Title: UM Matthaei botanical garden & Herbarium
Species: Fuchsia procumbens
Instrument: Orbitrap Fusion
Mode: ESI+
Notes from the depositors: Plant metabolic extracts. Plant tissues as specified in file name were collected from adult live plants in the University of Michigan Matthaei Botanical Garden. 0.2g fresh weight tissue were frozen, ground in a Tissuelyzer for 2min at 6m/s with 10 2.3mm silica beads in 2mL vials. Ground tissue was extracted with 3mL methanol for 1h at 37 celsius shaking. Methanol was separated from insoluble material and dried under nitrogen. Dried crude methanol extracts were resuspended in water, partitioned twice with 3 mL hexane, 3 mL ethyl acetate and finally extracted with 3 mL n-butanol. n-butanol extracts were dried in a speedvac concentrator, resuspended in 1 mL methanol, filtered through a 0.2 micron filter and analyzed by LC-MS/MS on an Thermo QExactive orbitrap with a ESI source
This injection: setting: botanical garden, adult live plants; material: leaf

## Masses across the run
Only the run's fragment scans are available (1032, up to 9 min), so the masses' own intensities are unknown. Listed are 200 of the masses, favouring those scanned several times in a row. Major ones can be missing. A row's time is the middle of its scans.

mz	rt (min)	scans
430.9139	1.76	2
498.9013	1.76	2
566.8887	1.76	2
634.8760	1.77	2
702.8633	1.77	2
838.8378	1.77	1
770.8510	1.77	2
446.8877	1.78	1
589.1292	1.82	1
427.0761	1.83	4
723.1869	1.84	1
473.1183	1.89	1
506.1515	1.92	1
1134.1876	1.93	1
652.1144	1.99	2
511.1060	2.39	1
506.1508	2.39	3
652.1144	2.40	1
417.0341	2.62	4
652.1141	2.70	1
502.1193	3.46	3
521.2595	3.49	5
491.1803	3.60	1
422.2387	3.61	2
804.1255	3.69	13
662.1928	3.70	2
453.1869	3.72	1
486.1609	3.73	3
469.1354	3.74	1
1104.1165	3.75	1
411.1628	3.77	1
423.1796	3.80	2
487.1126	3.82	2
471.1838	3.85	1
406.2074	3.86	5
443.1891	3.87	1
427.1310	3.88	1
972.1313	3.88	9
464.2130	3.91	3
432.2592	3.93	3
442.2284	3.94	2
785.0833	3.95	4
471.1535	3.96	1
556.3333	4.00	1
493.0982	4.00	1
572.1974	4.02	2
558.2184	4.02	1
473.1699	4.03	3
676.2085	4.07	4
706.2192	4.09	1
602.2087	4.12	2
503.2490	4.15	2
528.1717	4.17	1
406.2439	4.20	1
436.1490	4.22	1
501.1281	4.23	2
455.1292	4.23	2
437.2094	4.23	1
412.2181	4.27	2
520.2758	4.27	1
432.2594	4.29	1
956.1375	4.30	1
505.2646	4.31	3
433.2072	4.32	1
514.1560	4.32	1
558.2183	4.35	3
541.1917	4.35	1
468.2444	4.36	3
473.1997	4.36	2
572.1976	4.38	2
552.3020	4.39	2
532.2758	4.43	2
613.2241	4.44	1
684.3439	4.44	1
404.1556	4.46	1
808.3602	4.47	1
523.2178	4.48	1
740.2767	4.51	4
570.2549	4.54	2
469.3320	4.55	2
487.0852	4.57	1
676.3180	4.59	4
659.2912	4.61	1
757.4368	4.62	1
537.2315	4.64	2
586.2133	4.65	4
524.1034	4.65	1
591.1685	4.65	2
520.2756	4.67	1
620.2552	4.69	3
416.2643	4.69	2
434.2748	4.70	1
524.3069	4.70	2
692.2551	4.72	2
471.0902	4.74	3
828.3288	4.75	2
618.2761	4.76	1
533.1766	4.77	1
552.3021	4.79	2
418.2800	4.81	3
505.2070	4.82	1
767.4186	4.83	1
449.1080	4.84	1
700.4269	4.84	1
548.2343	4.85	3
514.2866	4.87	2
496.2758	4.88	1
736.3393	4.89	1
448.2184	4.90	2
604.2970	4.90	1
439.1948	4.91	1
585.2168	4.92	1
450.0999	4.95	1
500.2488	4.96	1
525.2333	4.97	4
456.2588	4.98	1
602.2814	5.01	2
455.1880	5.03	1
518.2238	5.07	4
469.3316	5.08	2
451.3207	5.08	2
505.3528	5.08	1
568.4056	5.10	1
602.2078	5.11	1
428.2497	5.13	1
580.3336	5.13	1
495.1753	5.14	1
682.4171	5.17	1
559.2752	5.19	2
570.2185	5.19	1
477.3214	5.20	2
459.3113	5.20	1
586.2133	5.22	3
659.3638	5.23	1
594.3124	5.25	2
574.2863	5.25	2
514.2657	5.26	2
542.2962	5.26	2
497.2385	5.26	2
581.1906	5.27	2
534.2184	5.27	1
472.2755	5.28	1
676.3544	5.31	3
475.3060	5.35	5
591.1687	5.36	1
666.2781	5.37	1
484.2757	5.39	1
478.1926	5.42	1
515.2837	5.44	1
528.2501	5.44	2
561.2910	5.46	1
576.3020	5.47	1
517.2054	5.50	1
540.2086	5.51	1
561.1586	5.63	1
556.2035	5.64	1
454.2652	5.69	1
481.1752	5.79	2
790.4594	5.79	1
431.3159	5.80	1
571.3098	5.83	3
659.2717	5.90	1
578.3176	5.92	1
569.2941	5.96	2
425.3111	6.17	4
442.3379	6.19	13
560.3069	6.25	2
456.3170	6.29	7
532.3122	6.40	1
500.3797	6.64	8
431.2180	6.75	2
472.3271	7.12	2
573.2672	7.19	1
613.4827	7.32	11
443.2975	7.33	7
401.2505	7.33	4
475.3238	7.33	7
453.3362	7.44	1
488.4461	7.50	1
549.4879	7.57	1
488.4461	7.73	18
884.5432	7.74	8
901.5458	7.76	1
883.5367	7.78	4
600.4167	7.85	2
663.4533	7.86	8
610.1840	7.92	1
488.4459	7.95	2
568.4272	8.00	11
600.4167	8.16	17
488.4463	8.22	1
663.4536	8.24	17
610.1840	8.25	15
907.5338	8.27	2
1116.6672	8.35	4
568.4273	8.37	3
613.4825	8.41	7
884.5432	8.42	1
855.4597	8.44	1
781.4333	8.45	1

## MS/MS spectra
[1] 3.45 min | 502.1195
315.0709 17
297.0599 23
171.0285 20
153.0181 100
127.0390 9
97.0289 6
[M+NH4]+, C20H20O14, O=C(OCC1OC(OC(=O)c2cc(O)c(O)c(O)c2)C(O)C(O)C1O)c1cc(O)c(O)c(O)c1, [3,4,5-trihydroxy-6-(3,4,5-trihydroxybenzoyl)oxyoxan-2-yl]methyl 3,4,5-trihydroxybenzoate [level 2] A positional isomer or stereoisomer could give the same spectrum. Belongs to Phenylpropanoids and polyketides / Tannins.
Peaks: 97.0289: C5H5O2+; 127.0390: C6H7O3+; 153.0181: C7H5O4+; 171.0285: C7H7O5+; 297.0599: C13H13O8+; 315.0709: C13H15O9+

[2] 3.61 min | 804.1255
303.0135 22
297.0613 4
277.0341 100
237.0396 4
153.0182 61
Tentatively O=C(OC1OC2COC(=O)c3cc(O)c(O)c(O)c3-c3c(cc(O)c(O)c3O)C(=O)OC(C2O)C1OC(=O)c1cc(O)c(O)c(O)c1)c1cc(O)c(O)c(O)c1 or a related isomer (C34H26O22, [M+NH4]+). (p = 0.52). Class: Tannins.
Peaks: 153.0182: C7H5O4+; 237.0396: C11H9O6+; 277.0341: C13H9O7+; 297.0613: C13H13O8+

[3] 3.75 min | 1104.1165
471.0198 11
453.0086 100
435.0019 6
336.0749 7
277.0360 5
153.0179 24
Tentatively O=C(OC1C(OC(=O)c2cc(O)c(O)c(O)c2Oc2cc3c(=O)oc4c(O)c(O)cc5c(=O)oc(c2O)c3c45)C(O)OC2COC(=O)c3cc(O)c(O)c(O)c3-c3c(cc(O)c(O)c3O)C(=O)OC21)c1cc(O)c(O)c(O)c1 or a related isomer (C48H30O30, [M+NH4]+). (p = 0.52). Class: Tannins.
Peaks: 153.0179: C7H5O4+; 471.0198: C21H11O13+

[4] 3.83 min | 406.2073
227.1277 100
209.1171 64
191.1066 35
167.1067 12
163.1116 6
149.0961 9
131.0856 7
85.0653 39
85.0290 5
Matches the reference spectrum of 12:4+3O fatty acyl hexoside. Formula C18H28O9, ion [M+NH4]+, structure O(CCC=CCC1C(=O)CCC1CC(=O)O)C1OC(CO)C(O)C(O)C1O. A positional isomer or stereoisomer could give the same spectrum. Compound class: Lipids and lipid-like molecules > Fatty Acyls.
Peaks: 85.0290: C4H5O2+; 85.0653: C5H9O+; 131.0856: C10H11+; 149.0961: C10H13O+; 163.1116: C11H15O+; 167.1067: C10H15O2+; 191.1066: C12H15O2+; 209.1171: C12H17O3+; 227.1277: C12H19O4+

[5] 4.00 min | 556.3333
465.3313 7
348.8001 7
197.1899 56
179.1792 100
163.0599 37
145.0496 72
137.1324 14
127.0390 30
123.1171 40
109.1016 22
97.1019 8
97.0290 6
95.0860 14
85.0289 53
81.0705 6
Tentatively CC(CCC1C(C)CC(OC2OC(CO)C(O)C(O)C2O)CC1(C)C)OC1OC(CO)C(O)C(O)C1O or a related isomer (C25H46O12, [M+NH4]+). (p = 0.51).
Peaks: 81.0705: C6H9+; 85.0289: C4H5O2+; 95.0860: C7H11+; 97.0290: C5H5O2+; 97.1019: C7H13+; 109.1016: C8H13+; 123.1171: C9H15+; 127.0390: C6H7O3+; 137.1324: C10H17+; 145.0496: C6H9O4+; 163.0599: C6H11O5+; 179.1792: C13H23+; 197.1899: C13H25O+

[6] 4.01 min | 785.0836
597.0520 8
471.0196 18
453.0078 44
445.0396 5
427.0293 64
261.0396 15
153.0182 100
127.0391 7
Tentatively O=C(OC1C(O)OC(CO)C(O)C1OC(=O)c1cc(O)c(O)c(O)c1Oc1cc2c(=O)oc3c(O)c(O)cc4c(=O)oc(c1O)c2c34)c1cc(O)c(O)c(O)c1 or a related isomer (C34H24O22, [M+H]+). (p = 0.51).
Peaks: 127.0391: C6H7O3+; 153.0182: C7H5O4+; 261.0396: C13H9O6+; 427.0293: C20H11O11+; 445.0396: C20H13O12+; 471.0196: C21H11O13+; 597.0520: C27H17O16+

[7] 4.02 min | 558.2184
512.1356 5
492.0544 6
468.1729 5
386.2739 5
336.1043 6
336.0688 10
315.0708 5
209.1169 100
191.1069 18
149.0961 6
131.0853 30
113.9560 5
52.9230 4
Tentatively O=C(O)CC1CCC(=O)C1CC=CCCOC1OC(COC(=O)c2cc(O)c(O)c(O)c2)C(O)C(O)C1O or a related isomer (C25H32O13, [M+NH4]+). (p = 0.50).
Peaks: 131.0853: C10H11+; 149.0961: C10H13O+; 191.1069: C12H15O2+; 209.1169: C12H17O3+; 315.0708: C13H15O9+; 336.0688: C12H16O11+•; 468.1729: C18H30NO13+ (loss of C7H6)
Candidates for C25H32O13 [M+NH4]+, with the chance of each: O=C(O)CC1CCC(=O)C1CC=CCCOC1OC(COC(=O)c2cc(O)c(O)c(O)c2)C(O)C(O)C1O: 24%; CC(C=CCC1C(=O)CCC1CC(=O)O)OC1OC(COC(=O)c2cc(O)c(O)c(O)c2)C(O)C(O)C1O: 22%; other: 54%

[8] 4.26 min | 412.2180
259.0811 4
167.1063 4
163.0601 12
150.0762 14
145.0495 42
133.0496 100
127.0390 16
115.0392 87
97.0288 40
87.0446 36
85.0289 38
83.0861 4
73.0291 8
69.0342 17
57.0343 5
Tentatively CC(C)=CCCOC1OC(COC2OCC(O)(CO)C2O)C(O)C(O)C1O or a related isomer (C17H30O10, [M+NH4]+). (p = 0.52).
Peaks: 57.0343: C3H5O+; 69.0342: C4H5O+; 73.0291: C3H5O2+; 83.0861: C6H11+; 85.0289: C4H5O2+; 87.0446: C4H7O2+; 97.0288: C5H5O2+; 115.0392: C5H7O3+; 127.0390: C6H7O3+; 133.0496: C5H9O4+; 145.0495: C6H9O4+; 150.0762: C5H12NO4+; 163.0601: C6H11O5+; 167.1063: C10H15O2+

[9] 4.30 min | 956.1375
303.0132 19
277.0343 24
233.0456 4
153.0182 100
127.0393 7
Tentatively Tellimagrandin II, O=C(OC1OC2COC(=O)c3cc(O)c(O)c(O)c3-c3c(cc(O)c(O)c3O)C(=O)OC2C(OC(=O)c2cc(O)c(O)c(O)c2)C1OC(=O)c1cc(O)c(O)c(O)c1)c1cc(O)c(O)c(O)c1 or a related isomer (C41H30O26, [M+NH4]+). (p = 0.52). Class: Tannins.
Peaks: 127.0393: C6H7O3+; 153.0182: C7H5O4+; 233.0456: C12H9O5+; 277.0343: C13H9O7+
Candidates for C41H30O26 [M+NH4]+, with the chance of each: Tellimagrandin II, O=C(OC1OC2COC(=O)c3cc(O)c(O)c(O)c3-c3c(cc(O)c(O)c3O)C(=O)OC2C(OC(=O)c2cc(O)c(O)c(O)c2)C1OC(=O)c1cc(O)c(O)c(O)c1)c1cc(O)c(O)c(O)c1: 33%; Nupharin A, O=C(OCC1OC(OC(=O)c2cc(O)c(O)c(O)c2)C(OC(=O)c2cc(O)c(O)c(O)c2)C2OC(=O)c3cc(O)c(O)c(O)c3-c3c(cc(O)c(O)c3O)C(=O)OC12)c1cc(O)c(O)c(O)c1: 17%; Punicafolin, O=C(OC1OC2COC(=O)c3cc(O)c(O)c(O)c3-c3c(cc(O)c(O)c3O)C(=O)OC(C2OC(=O)c2cc(O)c(O)c(O)c2)C1OC(=O)c1cc(O)c(O)c(O)c1)c1cc(O)c(O)c(O)c1: 5%; O=C1C(O)=CC2C(=O)OC3C(OC(=O)c4cc(O)c(O)c(O)c4)OC(COC(=O)c4cc(O)c(O)c(O)c4)C(OC(=O)c4cc(O)c(O)c(O)c4C2=C1O)C3OC(=O)c1cc(O)c(O)c(O)c1: 4%; other: 41%

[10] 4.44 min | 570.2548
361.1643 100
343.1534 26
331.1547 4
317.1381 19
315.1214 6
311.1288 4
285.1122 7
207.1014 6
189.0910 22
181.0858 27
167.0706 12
Tentatively COc1cc(C2Oc3c(OC)cc(CCCO)cc3C2COC2OC(CO)C(O)C(O)C2O)cc(OC)c1O or a related isomer (C27H36O12, [M+NH4]+). (p = 0.52).
Peaks: 167.0706: C9H11O3+; 181.0858: C10H13O3+; 189.0910: C12H13O2+; 207.1014: C12H15O3+; 285.1122: C17H17O4+; 311.1288: C19H19O4+; 317.1381: C18H21O5+; 331.1547: C19H23O5+; 343.1534: C20H23O5+; 361.1643: C20H25O6+

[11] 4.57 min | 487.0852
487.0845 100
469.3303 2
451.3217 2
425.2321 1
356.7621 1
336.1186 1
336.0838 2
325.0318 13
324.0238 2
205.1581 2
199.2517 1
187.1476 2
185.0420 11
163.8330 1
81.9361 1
Tentatively Hyperoside, O=c1c(OC2OC(CO)C(O)C(O)C2O)c(-c2ccc(O)c(O)c2)oc2cc(O)cc(O)c12 or a related isomer (C21H20O12, [M+Na]+). (p = 0.61). Class: Flavonoids.
Peaks: 185.0420: C6H10NaO5+; 324.0238: C15H9NaO7+•; 325.0318: C15H10NaO7+; 336.0838: C16H16O8+•; 487.0845: C21H20NaO12+ (precursor)

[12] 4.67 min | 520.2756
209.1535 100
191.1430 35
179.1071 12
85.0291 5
Tentatively CC1=C(C=CC(C)OC2OC(CO)C(O)C(O)C2OC2OCC(O)(CO)C2O)C(C)(C)CC(=O)C1 or a related isomer (C24H38O11, [M+NH4]+). (p = 0.56).
Peaks: 85.0291: C4H5O2+; 179.1071: C11H15O2+; 191.1430: C13H19O+; 209.1535: C13H21O2+
Candidates for C24H38O11 [M+NH4]+, with the chance of each: CC1=C(C=CC(C)OC2OC(CO)C(O)C(O)C2OC2OCC(O)(CO)C2O)C(C)(C)CC(=O)C1: 13%; CC(=O)C=CC1=C(C)CC(OC2OC(COC3OCC(O)(CO)C3O)C(O)C(O)C2O)CC1(C)C: 12%; Eriojaposide A, CC1=CC(=O)CC(C)(C)C1C=CC(C)OC1OC(COC2OCC(O)C(O)C2O)C(O)C(O)C1O: 3%; other: 72%

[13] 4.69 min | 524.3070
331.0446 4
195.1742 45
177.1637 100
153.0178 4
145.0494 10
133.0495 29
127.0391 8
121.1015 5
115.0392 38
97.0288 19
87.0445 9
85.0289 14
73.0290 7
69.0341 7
[M+NH4]+ of C24H42O11; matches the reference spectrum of CC(O)C=CC1C(C)CC(OC2OC(COC3OCC(O)(CO)C3O)C(O)C(O)C2O)CC1(C)C. No standard was run, so an isomer is possible.
Peaks: 85.0289: C4H5O2+; 87.0445: C4H7O2+; 97.0288: C5H5O2+; 115.0392: C5H7O3+; 121.1015: C9H13+; 127.0391: C6H7O3+; 133.0495: C5H9O4+; 145.0494: C6H9O4+; 177.1637: C13H21+; 195.1742: C13H23O+

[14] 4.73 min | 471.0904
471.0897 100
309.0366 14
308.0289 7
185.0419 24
Likely Kaempferol-3-O-glucoside, O=c1c(OC2OC(CO)C(O)C(O)C2O)c(-c2ccc(O)cc2)oc2cc(O)cc(O)c12 or a close isomer (C21H20O11, [M+Na]+). (p = 0.81). Class: Flavonoids.
Peaks: 185.0419: C6H10NaO5+; 308.0289: C15H9NaO6+•; 309.0366: C15H10NaO6+; 471.0897: C21H20NaO11+ (precursor)

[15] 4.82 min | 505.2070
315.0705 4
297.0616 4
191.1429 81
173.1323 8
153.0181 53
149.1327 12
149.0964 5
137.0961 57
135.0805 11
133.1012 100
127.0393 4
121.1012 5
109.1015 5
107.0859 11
Tentatively CC1=CC(=O)CC(C)(C)C1C=CC(C)OC1OC(COC(=O)c2cc(O)c(O)c(O)c2)C(O)C(O)C1O or a related isomer (C26H34O11, [M+H-H2O]+). (p = 0.50). Class: Fatty Acyls.
Peaks: 107.0859: C8H11+; 109.1015: C8H13+; 121.1012: C9H13+; 127.0393: C6H7O3+; 133.1012: C10H13+; 135.0805: C9H11O+; 137.0961: C9H13O+; 149.0964: C10H13O+; 149.1327: C11H17+; 153.0181: C7H5O4+; 173.1323: C13H17+; 191.1429: C13H19O+; 297.0616: C13H13O8+; 315.0705: C13H15O9+
Candidates for C26H34O11 [M+H-H2O]+, with the chance of each: CC1=CC(=O)CC(C)(C)C1C=CC(C)OC1OC(COC(=O)c2cc(O)c(O)c(O)c2)C(O)C(O)C1O: 18%; other: 82%

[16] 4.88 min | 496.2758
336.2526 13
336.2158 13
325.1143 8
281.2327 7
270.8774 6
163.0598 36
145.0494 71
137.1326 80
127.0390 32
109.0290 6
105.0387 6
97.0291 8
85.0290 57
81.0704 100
Tentatively Jasminoside N, CC(C)=CCCC(C)=CCOC1OC(COC2OC(CO)C(O)C(O)C2O)C(O)C(O)C1O or a related isomer (C22H38O11, [M+NH4]+). (p = 0.51). Class: Prenol lipids.
Peaks: 81.0704: C6H9+; 85.0290: C4H5O2+; 97.0291: C5H5O2+; 109.0290: C6H5O2+; 127.0390: C6H7O3+; 137.1326: C10H17+; 145.0494: C6H9O4+; 163.0598: C6H11O5+
Candidates for C22H38O11 [M+NH4]+, with the chance of each: Jasminoside N, CC(C)=CCCC(C)=CCOC1OC(COC2OC(CO)C(O)C(O)C2O)C(O)C(O)C1O: 12%; C=CC(C)(CCC=C(C)C)OC1OC(CO)C(OC2OC(CO)C(O)C(O)C2O)C(O)C1O: 9%; CC(C)=CCCC(C)=CCOC1OC(CO)C(OC2OC(CO)C(O)C(O)C2O)C(O)C1O: 6%; C=CC(C)(CCC=C(C)C)OC1OC(COC2OC(CO)C(O)C(O)C2O)C(O)C(O)C1O (in silico): 3%; other: 70%

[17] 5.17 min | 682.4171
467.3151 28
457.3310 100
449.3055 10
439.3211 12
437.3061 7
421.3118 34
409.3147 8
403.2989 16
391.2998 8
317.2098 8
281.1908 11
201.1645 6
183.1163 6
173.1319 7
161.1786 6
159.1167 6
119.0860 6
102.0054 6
Tentatively Ilexsaponin A1, CC1CCC2(C(=O)OC3OC(CO)C(O)C(O)C3O)CCC3(C)C(=CCC4C5(C)CCC(O)C(C)(C(=O)O)C5CCC43C)C2C1(C)O or a related isomer (C36H56O11, [M+NH4]+). (p = 0.57).
Peaks: 119.0860: C9H11+; 159.1167: C12H15+; 173.1319: C13H17+; 183.1163: C14H15+; 201.1645: C15H21+; 281.1908: C20H25O+; 439.3211: C29H43O3+; 457.3310: C29H45O4+

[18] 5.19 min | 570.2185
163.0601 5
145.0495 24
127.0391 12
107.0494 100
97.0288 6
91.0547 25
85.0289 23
Tentatively O=C(OCc1ccccc1)c1ccccc1OC1OC(COC2OC(CO)C(O)C(O)C2O)C(O)C(O)C1O or a related isomer (C26H32O13, [M+NH4]+). (p = 0.52).
Peaks: 85.0289: C4H5O2+; 91.0547: C7H7+; 97.0288: C5H5O2+; 107.0494: C7H7O+; 127.0391: C6H7O3+; 145.0495: C6H9O4+; 163.0601: C6H11O5+
Candidates for C26H32O13 [M+NH4]+, with the chance of each: O=C(OCc1ccccc1)c1ccccc1OC1OC(COC2OC(CO)C(O)C(O)C2O)C(O)C(O)C1O: 18%; other: 82%

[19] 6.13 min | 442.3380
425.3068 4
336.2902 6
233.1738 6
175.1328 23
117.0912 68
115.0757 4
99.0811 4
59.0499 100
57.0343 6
Likely PPG (7), CC(O)COC(C)COC(C)COC(C)COC(C)COC(C)COC(C)CO (C21H44O8, [M+NH4]+). (p = 0.86). Class: Organooxygen compounds.
Peaks: 57.0343: C3H5O+; 59.0499: C3H7O+; 99.0811: C6H11O+; 115.0757: C6H11O2+; 117.0912: C6H13O2+; 175.1328: C9H19O3+
Candidates for C21H44O8 [M+NH4]+, with the chance of each: PPG (7), CC(O)COC(C)COC(C)COC(C)COC(C)COC(C)COC(C)CO: 86%; CC(O)COCC(C)OCC(C)OCC(C)OCC(C)OCC(C)OCC(C)O: 3%; other: 11%

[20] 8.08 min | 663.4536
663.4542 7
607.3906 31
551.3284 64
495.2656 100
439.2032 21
Neutral formula C42H63O4P ([M+H]+); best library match Tris(2,4-di-tert-butylphenyl)phosphate, SMILES CC(C)(C)c1ccc(OP(=O)(Oc2ccc(C(C)(C)C)cc2C(C)(C)C)Oc2ccc(C(C)(C)C)cc2C(C)(C)C)c(C(C)(C)C)c1. Belongs to Organic phosphoric acids and derivatives.
Peaks: 439.2032: C26H32O4P+; 495.2656: C30H40O4P+; 551.3284: C34H48O4P+; 607.3906: C38H56O4P+ (loss of C4H8); 663.4542: C42H64O4P+ (precursor)

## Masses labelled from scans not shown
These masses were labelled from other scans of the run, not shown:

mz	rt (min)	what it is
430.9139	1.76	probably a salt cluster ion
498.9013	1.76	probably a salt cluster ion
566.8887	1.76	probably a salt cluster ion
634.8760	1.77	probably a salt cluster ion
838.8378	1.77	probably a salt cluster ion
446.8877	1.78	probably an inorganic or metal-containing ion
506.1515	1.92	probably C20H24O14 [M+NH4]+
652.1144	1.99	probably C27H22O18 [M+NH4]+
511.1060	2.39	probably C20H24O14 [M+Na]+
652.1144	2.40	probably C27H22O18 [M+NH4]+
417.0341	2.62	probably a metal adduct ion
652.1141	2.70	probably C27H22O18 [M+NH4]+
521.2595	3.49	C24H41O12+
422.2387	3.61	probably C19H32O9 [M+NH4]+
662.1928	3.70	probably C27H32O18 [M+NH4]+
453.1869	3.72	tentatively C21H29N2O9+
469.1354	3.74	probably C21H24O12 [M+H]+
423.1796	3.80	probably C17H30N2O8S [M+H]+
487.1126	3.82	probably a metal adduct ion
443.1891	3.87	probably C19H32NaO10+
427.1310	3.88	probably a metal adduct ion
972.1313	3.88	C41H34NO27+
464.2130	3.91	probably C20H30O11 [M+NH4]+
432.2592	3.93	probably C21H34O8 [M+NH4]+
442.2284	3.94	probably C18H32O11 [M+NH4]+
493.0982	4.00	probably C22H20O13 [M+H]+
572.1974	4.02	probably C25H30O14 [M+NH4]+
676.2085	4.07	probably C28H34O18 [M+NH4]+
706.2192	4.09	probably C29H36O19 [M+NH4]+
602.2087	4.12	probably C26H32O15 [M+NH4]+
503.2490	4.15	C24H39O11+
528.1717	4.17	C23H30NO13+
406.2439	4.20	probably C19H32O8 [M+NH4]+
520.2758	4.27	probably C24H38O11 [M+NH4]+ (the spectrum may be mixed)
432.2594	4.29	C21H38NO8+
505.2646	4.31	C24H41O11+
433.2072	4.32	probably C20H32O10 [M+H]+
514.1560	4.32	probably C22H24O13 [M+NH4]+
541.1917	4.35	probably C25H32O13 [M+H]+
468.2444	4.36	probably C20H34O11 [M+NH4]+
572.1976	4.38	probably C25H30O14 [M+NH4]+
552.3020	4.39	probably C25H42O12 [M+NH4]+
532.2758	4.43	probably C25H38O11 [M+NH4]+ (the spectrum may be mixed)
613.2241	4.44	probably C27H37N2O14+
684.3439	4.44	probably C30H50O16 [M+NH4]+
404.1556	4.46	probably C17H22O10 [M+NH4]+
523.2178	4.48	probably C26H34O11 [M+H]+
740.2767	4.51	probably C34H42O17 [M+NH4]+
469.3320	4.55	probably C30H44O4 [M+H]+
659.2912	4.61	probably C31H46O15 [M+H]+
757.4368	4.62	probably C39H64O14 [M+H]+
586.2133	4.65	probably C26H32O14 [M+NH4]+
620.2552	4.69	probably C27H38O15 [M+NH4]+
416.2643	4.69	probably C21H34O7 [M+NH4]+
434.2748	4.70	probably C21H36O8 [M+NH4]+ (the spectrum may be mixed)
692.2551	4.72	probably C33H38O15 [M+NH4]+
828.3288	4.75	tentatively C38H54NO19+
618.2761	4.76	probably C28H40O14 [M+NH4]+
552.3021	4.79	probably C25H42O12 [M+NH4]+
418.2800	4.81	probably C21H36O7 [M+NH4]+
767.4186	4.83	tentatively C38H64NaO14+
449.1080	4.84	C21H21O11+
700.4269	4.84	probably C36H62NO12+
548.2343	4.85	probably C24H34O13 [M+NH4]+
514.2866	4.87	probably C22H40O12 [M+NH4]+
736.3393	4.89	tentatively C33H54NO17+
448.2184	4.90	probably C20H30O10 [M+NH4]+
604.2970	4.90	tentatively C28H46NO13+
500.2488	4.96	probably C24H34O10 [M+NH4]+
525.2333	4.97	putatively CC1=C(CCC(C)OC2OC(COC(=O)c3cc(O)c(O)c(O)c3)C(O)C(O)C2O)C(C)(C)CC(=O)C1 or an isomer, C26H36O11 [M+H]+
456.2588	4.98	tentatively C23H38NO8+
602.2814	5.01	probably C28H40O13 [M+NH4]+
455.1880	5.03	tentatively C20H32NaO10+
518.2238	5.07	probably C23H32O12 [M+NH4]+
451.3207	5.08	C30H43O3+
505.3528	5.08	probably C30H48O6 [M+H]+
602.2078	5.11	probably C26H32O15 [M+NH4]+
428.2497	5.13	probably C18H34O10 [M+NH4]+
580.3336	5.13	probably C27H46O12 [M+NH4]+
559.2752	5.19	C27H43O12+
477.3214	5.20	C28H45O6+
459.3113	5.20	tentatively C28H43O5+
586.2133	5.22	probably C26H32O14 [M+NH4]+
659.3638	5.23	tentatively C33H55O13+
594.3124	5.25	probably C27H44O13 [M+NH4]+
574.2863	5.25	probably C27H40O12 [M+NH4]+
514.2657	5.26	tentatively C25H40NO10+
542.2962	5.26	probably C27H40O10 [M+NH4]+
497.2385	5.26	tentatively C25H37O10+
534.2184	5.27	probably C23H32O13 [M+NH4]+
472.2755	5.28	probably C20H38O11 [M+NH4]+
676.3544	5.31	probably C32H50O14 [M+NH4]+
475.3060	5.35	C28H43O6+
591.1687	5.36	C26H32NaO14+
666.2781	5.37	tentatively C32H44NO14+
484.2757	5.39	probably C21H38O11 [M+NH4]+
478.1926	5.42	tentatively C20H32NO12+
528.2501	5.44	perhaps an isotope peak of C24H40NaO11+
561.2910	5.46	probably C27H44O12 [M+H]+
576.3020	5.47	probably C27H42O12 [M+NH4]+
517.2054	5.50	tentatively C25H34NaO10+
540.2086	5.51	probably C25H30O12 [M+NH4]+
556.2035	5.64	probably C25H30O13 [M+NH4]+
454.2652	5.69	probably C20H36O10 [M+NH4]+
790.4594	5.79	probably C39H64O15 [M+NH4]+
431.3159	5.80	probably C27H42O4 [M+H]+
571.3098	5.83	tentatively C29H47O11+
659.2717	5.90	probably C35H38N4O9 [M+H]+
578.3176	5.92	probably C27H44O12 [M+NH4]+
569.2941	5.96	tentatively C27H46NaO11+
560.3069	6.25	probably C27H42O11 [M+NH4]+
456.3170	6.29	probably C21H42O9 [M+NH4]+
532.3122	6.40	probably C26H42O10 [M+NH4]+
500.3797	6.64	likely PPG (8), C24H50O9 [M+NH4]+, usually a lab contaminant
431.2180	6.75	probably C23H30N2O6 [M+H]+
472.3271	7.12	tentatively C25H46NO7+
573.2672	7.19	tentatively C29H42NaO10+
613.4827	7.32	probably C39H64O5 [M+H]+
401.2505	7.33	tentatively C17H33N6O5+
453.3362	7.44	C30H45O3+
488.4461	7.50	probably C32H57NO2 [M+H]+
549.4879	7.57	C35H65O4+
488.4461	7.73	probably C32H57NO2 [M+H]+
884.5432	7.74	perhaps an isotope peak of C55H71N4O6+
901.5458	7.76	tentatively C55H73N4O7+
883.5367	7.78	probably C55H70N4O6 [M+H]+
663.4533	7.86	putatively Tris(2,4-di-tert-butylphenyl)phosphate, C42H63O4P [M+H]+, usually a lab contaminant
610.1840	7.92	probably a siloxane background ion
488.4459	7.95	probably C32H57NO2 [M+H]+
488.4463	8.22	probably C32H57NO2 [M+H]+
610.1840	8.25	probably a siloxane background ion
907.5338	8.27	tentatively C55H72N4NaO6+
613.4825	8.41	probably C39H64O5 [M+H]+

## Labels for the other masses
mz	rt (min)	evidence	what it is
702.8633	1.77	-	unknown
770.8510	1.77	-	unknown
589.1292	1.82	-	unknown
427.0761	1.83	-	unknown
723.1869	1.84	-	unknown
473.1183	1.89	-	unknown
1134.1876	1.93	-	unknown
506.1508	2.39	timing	probably [M+NH4]+ of the molecule that gives 511.1060 (C20H24O14)
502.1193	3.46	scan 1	putatively [3,4,5-trihydroxy-6-(3,4,5-trihydroxybenzoyl)oxyoxan-2-yl]methyl 3,4,5-trihydroxybenzoate or an isomer, C20H20O14 [M+NH4]+
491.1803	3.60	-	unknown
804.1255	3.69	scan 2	tentatively O=C(OC1OC2COC(=O)c3cc(O)c(O)c(O)c3-c3c(cc(O)c(O)c3O)C(=O)OC(C2O)C1OC(=O)c1cc(O)c(O)c(O)c1)c1cc(O)c(O)c(O)c1 or an isomer, C34H26O22 [M+NH4]+
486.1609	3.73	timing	probably [M+NH4]+ of the molecule that gives 469.1354 (C21H24O12)
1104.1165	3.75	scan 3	tentatively O=C(OC1C(OC(=O)c2cc(O)c(O)c(O)c2Oc2cc3c(=O)oc4c(O)c(O)cc5c(=O)oc(c2O)c3c45)C(O)OC2COC(=O)c3cc(O)c(O)c(O)c3-c3c(cc(O)c(O)c3O)C(=O)OC21)c1cc(O)c(O)c(O)c1 or an isomer, C48H30O30 [M+NH4]+
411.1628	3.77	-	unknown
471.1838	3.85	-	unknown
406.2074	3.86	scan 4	putatively 12:4+3O fatty acyl hexoside or an isomer, C18H28O9 [M+NH4]+
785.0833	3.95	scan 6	tentatively O=C(OC1C(O)OC(CO)C(O)C1OC(=O)c1cc(O)c(O)c(O)c1Oc1cc2c(=O)oc3c(O)c(O)cc4c(=O)oc(c1O)c2c34)c1cc(O)c(O)c(O)c1 or an isomer, C34H24O22 [M+H]+
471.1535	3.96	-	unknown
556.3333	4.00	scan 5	tentatively CC(CCC1C(C)CC(OC2OC(CO)C(O)C(O)C2O)CC1(C)C)OC1OC(CO)C(O)C(O)C1O or an isomer, C25H46O12 [M+NH4]+
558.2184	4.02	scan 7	tentatively O=C(O)CC1CCC(=O)C1CC=CCCOC1OC(COC(=O)c2cc(O)c(O)c(O)c2)C(O)C(O)C1O or an isomer, C25H32O13 [M+NH4]+
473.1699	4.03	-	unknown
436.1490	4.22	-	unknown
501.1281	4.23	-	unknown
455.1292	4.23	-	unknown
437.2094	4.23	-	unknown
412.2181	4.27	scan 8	tentatively CC(C)=CCCOC1OC(COC2OCC(O)(CO)C2O)C(O)C(O)C1O or an isomer, C17H30O10 [M+NH4]+
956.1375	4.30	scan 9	tentatively Tellimagrandin II or an isomer, C41H30O26 [M+NH4]+
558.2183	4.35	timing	probably [M+NH4]+ of the molecule that gives 541.1917 (C25H32O13)
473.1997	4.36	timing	probably [M+Na]+ of the molecule that gives 468.2444 (C20H34O11)
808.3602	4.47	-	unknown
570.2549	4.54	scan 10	tentatively COc1cc(C2Oc3c(OC)cc(CCCO)cc3C2COC2OC(CO)C(O)C(O)C2O)cc(OC)c1O or an isomer, C27H36O12 [M+NH4]+
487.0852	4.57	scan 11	tentatively Hyperoside or an isomer, C21H20O12 [M+Na]+
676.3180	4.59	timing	probably [M+NH4]+ of the molecule that gives 659.2912 (C31H46O15)
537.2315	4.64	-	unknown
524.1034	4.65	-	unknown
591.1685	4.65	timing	probably [M+Na]+ of the molecule that gives 586.2133 (C26H32O14)
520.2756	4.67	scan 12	tentatively CC1=C(C=CC(C)OC2OC(CO)C(O)C(O)C2OC2OCC(O)(CO)C2O)C(C)(C)CC(=O)C1 or an isomer, C24H38O11 [M+NH4]+
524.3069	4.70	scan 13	putatively CC(O)C=CC1C(C)CC(OC2OC(COC3OCC(O)(CO)C3O)C(O)C(O)C2O)CC1(C)C or an isomer, C24H42O11 [M+NH4]+
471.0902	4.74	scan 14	likely Kaempferol-3-O-glucoside or an isomer, C21H20O11 [M+Na]+
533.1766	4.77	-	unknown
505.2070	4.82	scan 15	tentatively CC1=CC(=O)CC(C)(C)C1C=CC(C)OC1OC(COC(=O)c2cc(O)c(O)c(O)c2)C(O)C(O)C1O or an isomer, C26H34O11 [M+H-H2O]+
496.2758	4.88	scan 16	tentatively Jasminoside N or an isomer, C22H38O11 [M+NH4]+
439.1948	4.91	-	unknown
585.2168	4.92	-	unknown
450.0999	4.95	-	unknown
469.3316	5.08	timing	probably [M+H-2H2O]+ of the molecule that gives 505.3528 (C30H48O6)
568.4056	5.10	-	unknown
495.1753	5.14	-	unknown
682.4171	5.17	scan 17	tentatively Ilexsaponin A1 or an isomer, C36H56O11 [M+NH4]+
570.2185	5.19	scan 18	tentatively O=C(OCc1ccccc1)c1ccccc1OC1OC(COC2OC(CO)C(O)C(O)C2O)C(O)C(O)C1O or an isomer, C26H32O13 [M+NH4]+
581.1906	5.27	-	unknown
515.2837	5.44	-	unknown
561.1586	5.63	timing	probably [M+Na]+ of the molecule that gives 556.2035 (C25H30O13)
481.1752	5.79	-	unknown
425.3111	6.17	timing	probably [M+H]+ of the molecule that gives 442.3379 (likely PPG (7)), usually a lab contaminant
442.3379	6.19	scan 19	likely PPG (7), C21H44O8 [M+NH4]+, usually a lab contaminant
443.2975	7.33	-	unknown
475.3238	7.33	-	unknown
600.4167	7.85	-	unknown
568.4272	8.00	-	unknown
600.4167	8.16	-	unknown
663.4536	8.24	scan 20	putatively Tris(2,4-di-tert-butylphenyl)phosphate, C42H63O4P [M+H]+, usually a lab contaminant
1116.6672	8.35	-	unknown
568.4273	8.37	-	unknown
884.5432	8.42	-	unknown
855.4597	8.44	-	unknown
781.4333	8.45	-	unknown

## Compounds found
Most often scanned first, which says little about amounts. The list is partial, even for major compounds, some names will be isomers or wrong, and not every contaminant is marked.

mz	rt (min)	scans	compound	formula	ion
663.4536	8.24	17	putatively Tris(2,4-di-tert-butylphenyl)phosphate, usually a lab contaminant	C42H63O4P	[M+H]+
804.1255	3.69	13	tentatively O=C(OC1OC2COC(=O)c3cc(O)c(O)c(O)c3-c3c(cc(O)c(O)c3O)C(=O)OC(C2O)C1OC(=O)c1cc(O)c(O)c(O)c1)c1cc(O)c(O)c(O)c1 or an isomer	C34H26O22	[M+NH4]+
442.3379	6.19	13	likely PPG (7), usually a lab contaminant	C21H44O8	[M+NH4]+
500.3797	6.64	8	likely PPG (8), usually a lab contaminant	C24H50O9	[M+NH4]+
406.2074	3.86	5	putatively 12:4+3O fatty acyl hexoside or an isomer	C18H28O9	[M+NH4]+
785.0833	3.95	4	tentatively O=C(OC1C(O)OC(CO)C(O)C1OC(=O)c1cc(O)c(O)c(O)c1Oc1cc2c(=O)oc3c(O)c(O)cc4c(=O)oc(c1O)c2c34)c1cc(O)c(O)c(O)c1 or an isomer	C34H24O22	[M+H]+
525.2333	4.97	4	putatively CC1=C(CCC(C)OC2OC(COC(=O)c3cc(O)c(O)c(O)c3)C(O)C(O)C2O)C(C)(C)CC(=O)C1 or an isomer	C26H36O11	[M+H]+
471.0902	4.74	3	likely Kaempferol-3-O-glucoside or an isomer	C21H20O11	[M+Na]+
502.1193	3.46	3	putatively [3,4,5-trihydroxy-6-(3,4,5-trihydroxybenzoyl)oxyoxan-2-yl]methyl 3,4,5-trihydroxybenzoate or an isomer	C20H20O14	[M+NH4]+
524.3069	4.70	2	putatively CC(O)C=CC1C(C)CC(OC2OC(COC3OCC(O)(CO)C3O)C(O)C(O)C2O)CC1(C)C or an isomer	C24H42O11	[M+NH4]+
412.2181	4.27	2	tentatively CC(C)=CCCOC1OC(COC2OCC(O)(CO)C2O)C(O)C(O)C1O or an isomer	C17H30O10	[M+NH4]+
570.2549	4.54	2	tentatively COc1cc(C2Oc3c(OC)cc(CCCO)cc3C2COC2OC(CO)C(O)C(O)C2O)cc(OC)c1O or an isomer	C27H36O12	[M+NH4]+
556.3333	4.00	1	tentatively CC(CCC1C(C)CC(OC2OC(CO)C(O)C(O)C2O)CC1(C)C)OC1OC(CO)C(O)C(O)C1O or an isomer	C25H46O12	[M+NH4]+
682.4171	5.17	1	tentatively Ilexsaponin A1 or an isomer	C36H56O11	[M+NH4]+
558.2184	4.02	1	tentatively O=C(O)CC1CCC(=O)C1CC=CCCOC1OC(COC(=O)c2cc(O)c(O)c(O)c2)C(O)C(O)C1O or an isomer	C25H32O13	[M+NH4]+
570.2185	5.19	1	tentatively O=C(OCc1ccccc1)c1ccccc1OC1OC(COC2OC(CO)C(O)C(O)C2O)C(O)C(O)C1O or an isomer	C26H32O13	[M+NH4]+
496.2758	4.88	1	tentatively Jasminoside N or an isomer	C22H38O11	[M+NH4]+
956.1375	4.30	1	tentatively Tellimagrandin II or an isomer	C41H30O26	[M+NH4]+
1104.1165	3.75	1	tentatively O=C(OC1C(OC(=O)c2cc(O)c(O)c(O)c2Oc2cc3c(=O)oc4c(O)c(O)cc5c(=O)oc(c2O)c3c45)C(O)OC2COC(=O)c3cc(O)c(O)c(O)c3-c3c(cc(O)c(O)c3O)C(=O)OC21)c1cc(O)c(O)c(O)c1 or an isomer	C48H30O30	[M+NH4]+
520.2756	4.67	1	tentatively CC1=C(C=CC(C)OC2OC(CO)C(O)C(O)C2OC2OCC(O)(CO)C2O)C(C)(C)CC(=O)C1 or an isomer	C24H38O11	[M+NH4]+
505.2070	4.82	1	tentatively CC1=CC(=O)CC(C)(C)C1C=CC(C)OC1OC(COC(=O)c2cc(O)c(O)c(O)c2)C(O)C(O)C1O or an isomer	C26H34O11	[M+H-H2O]+
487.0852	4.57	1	tentatively Hyperoside or an isomer	C21H20O12	[M+Na]+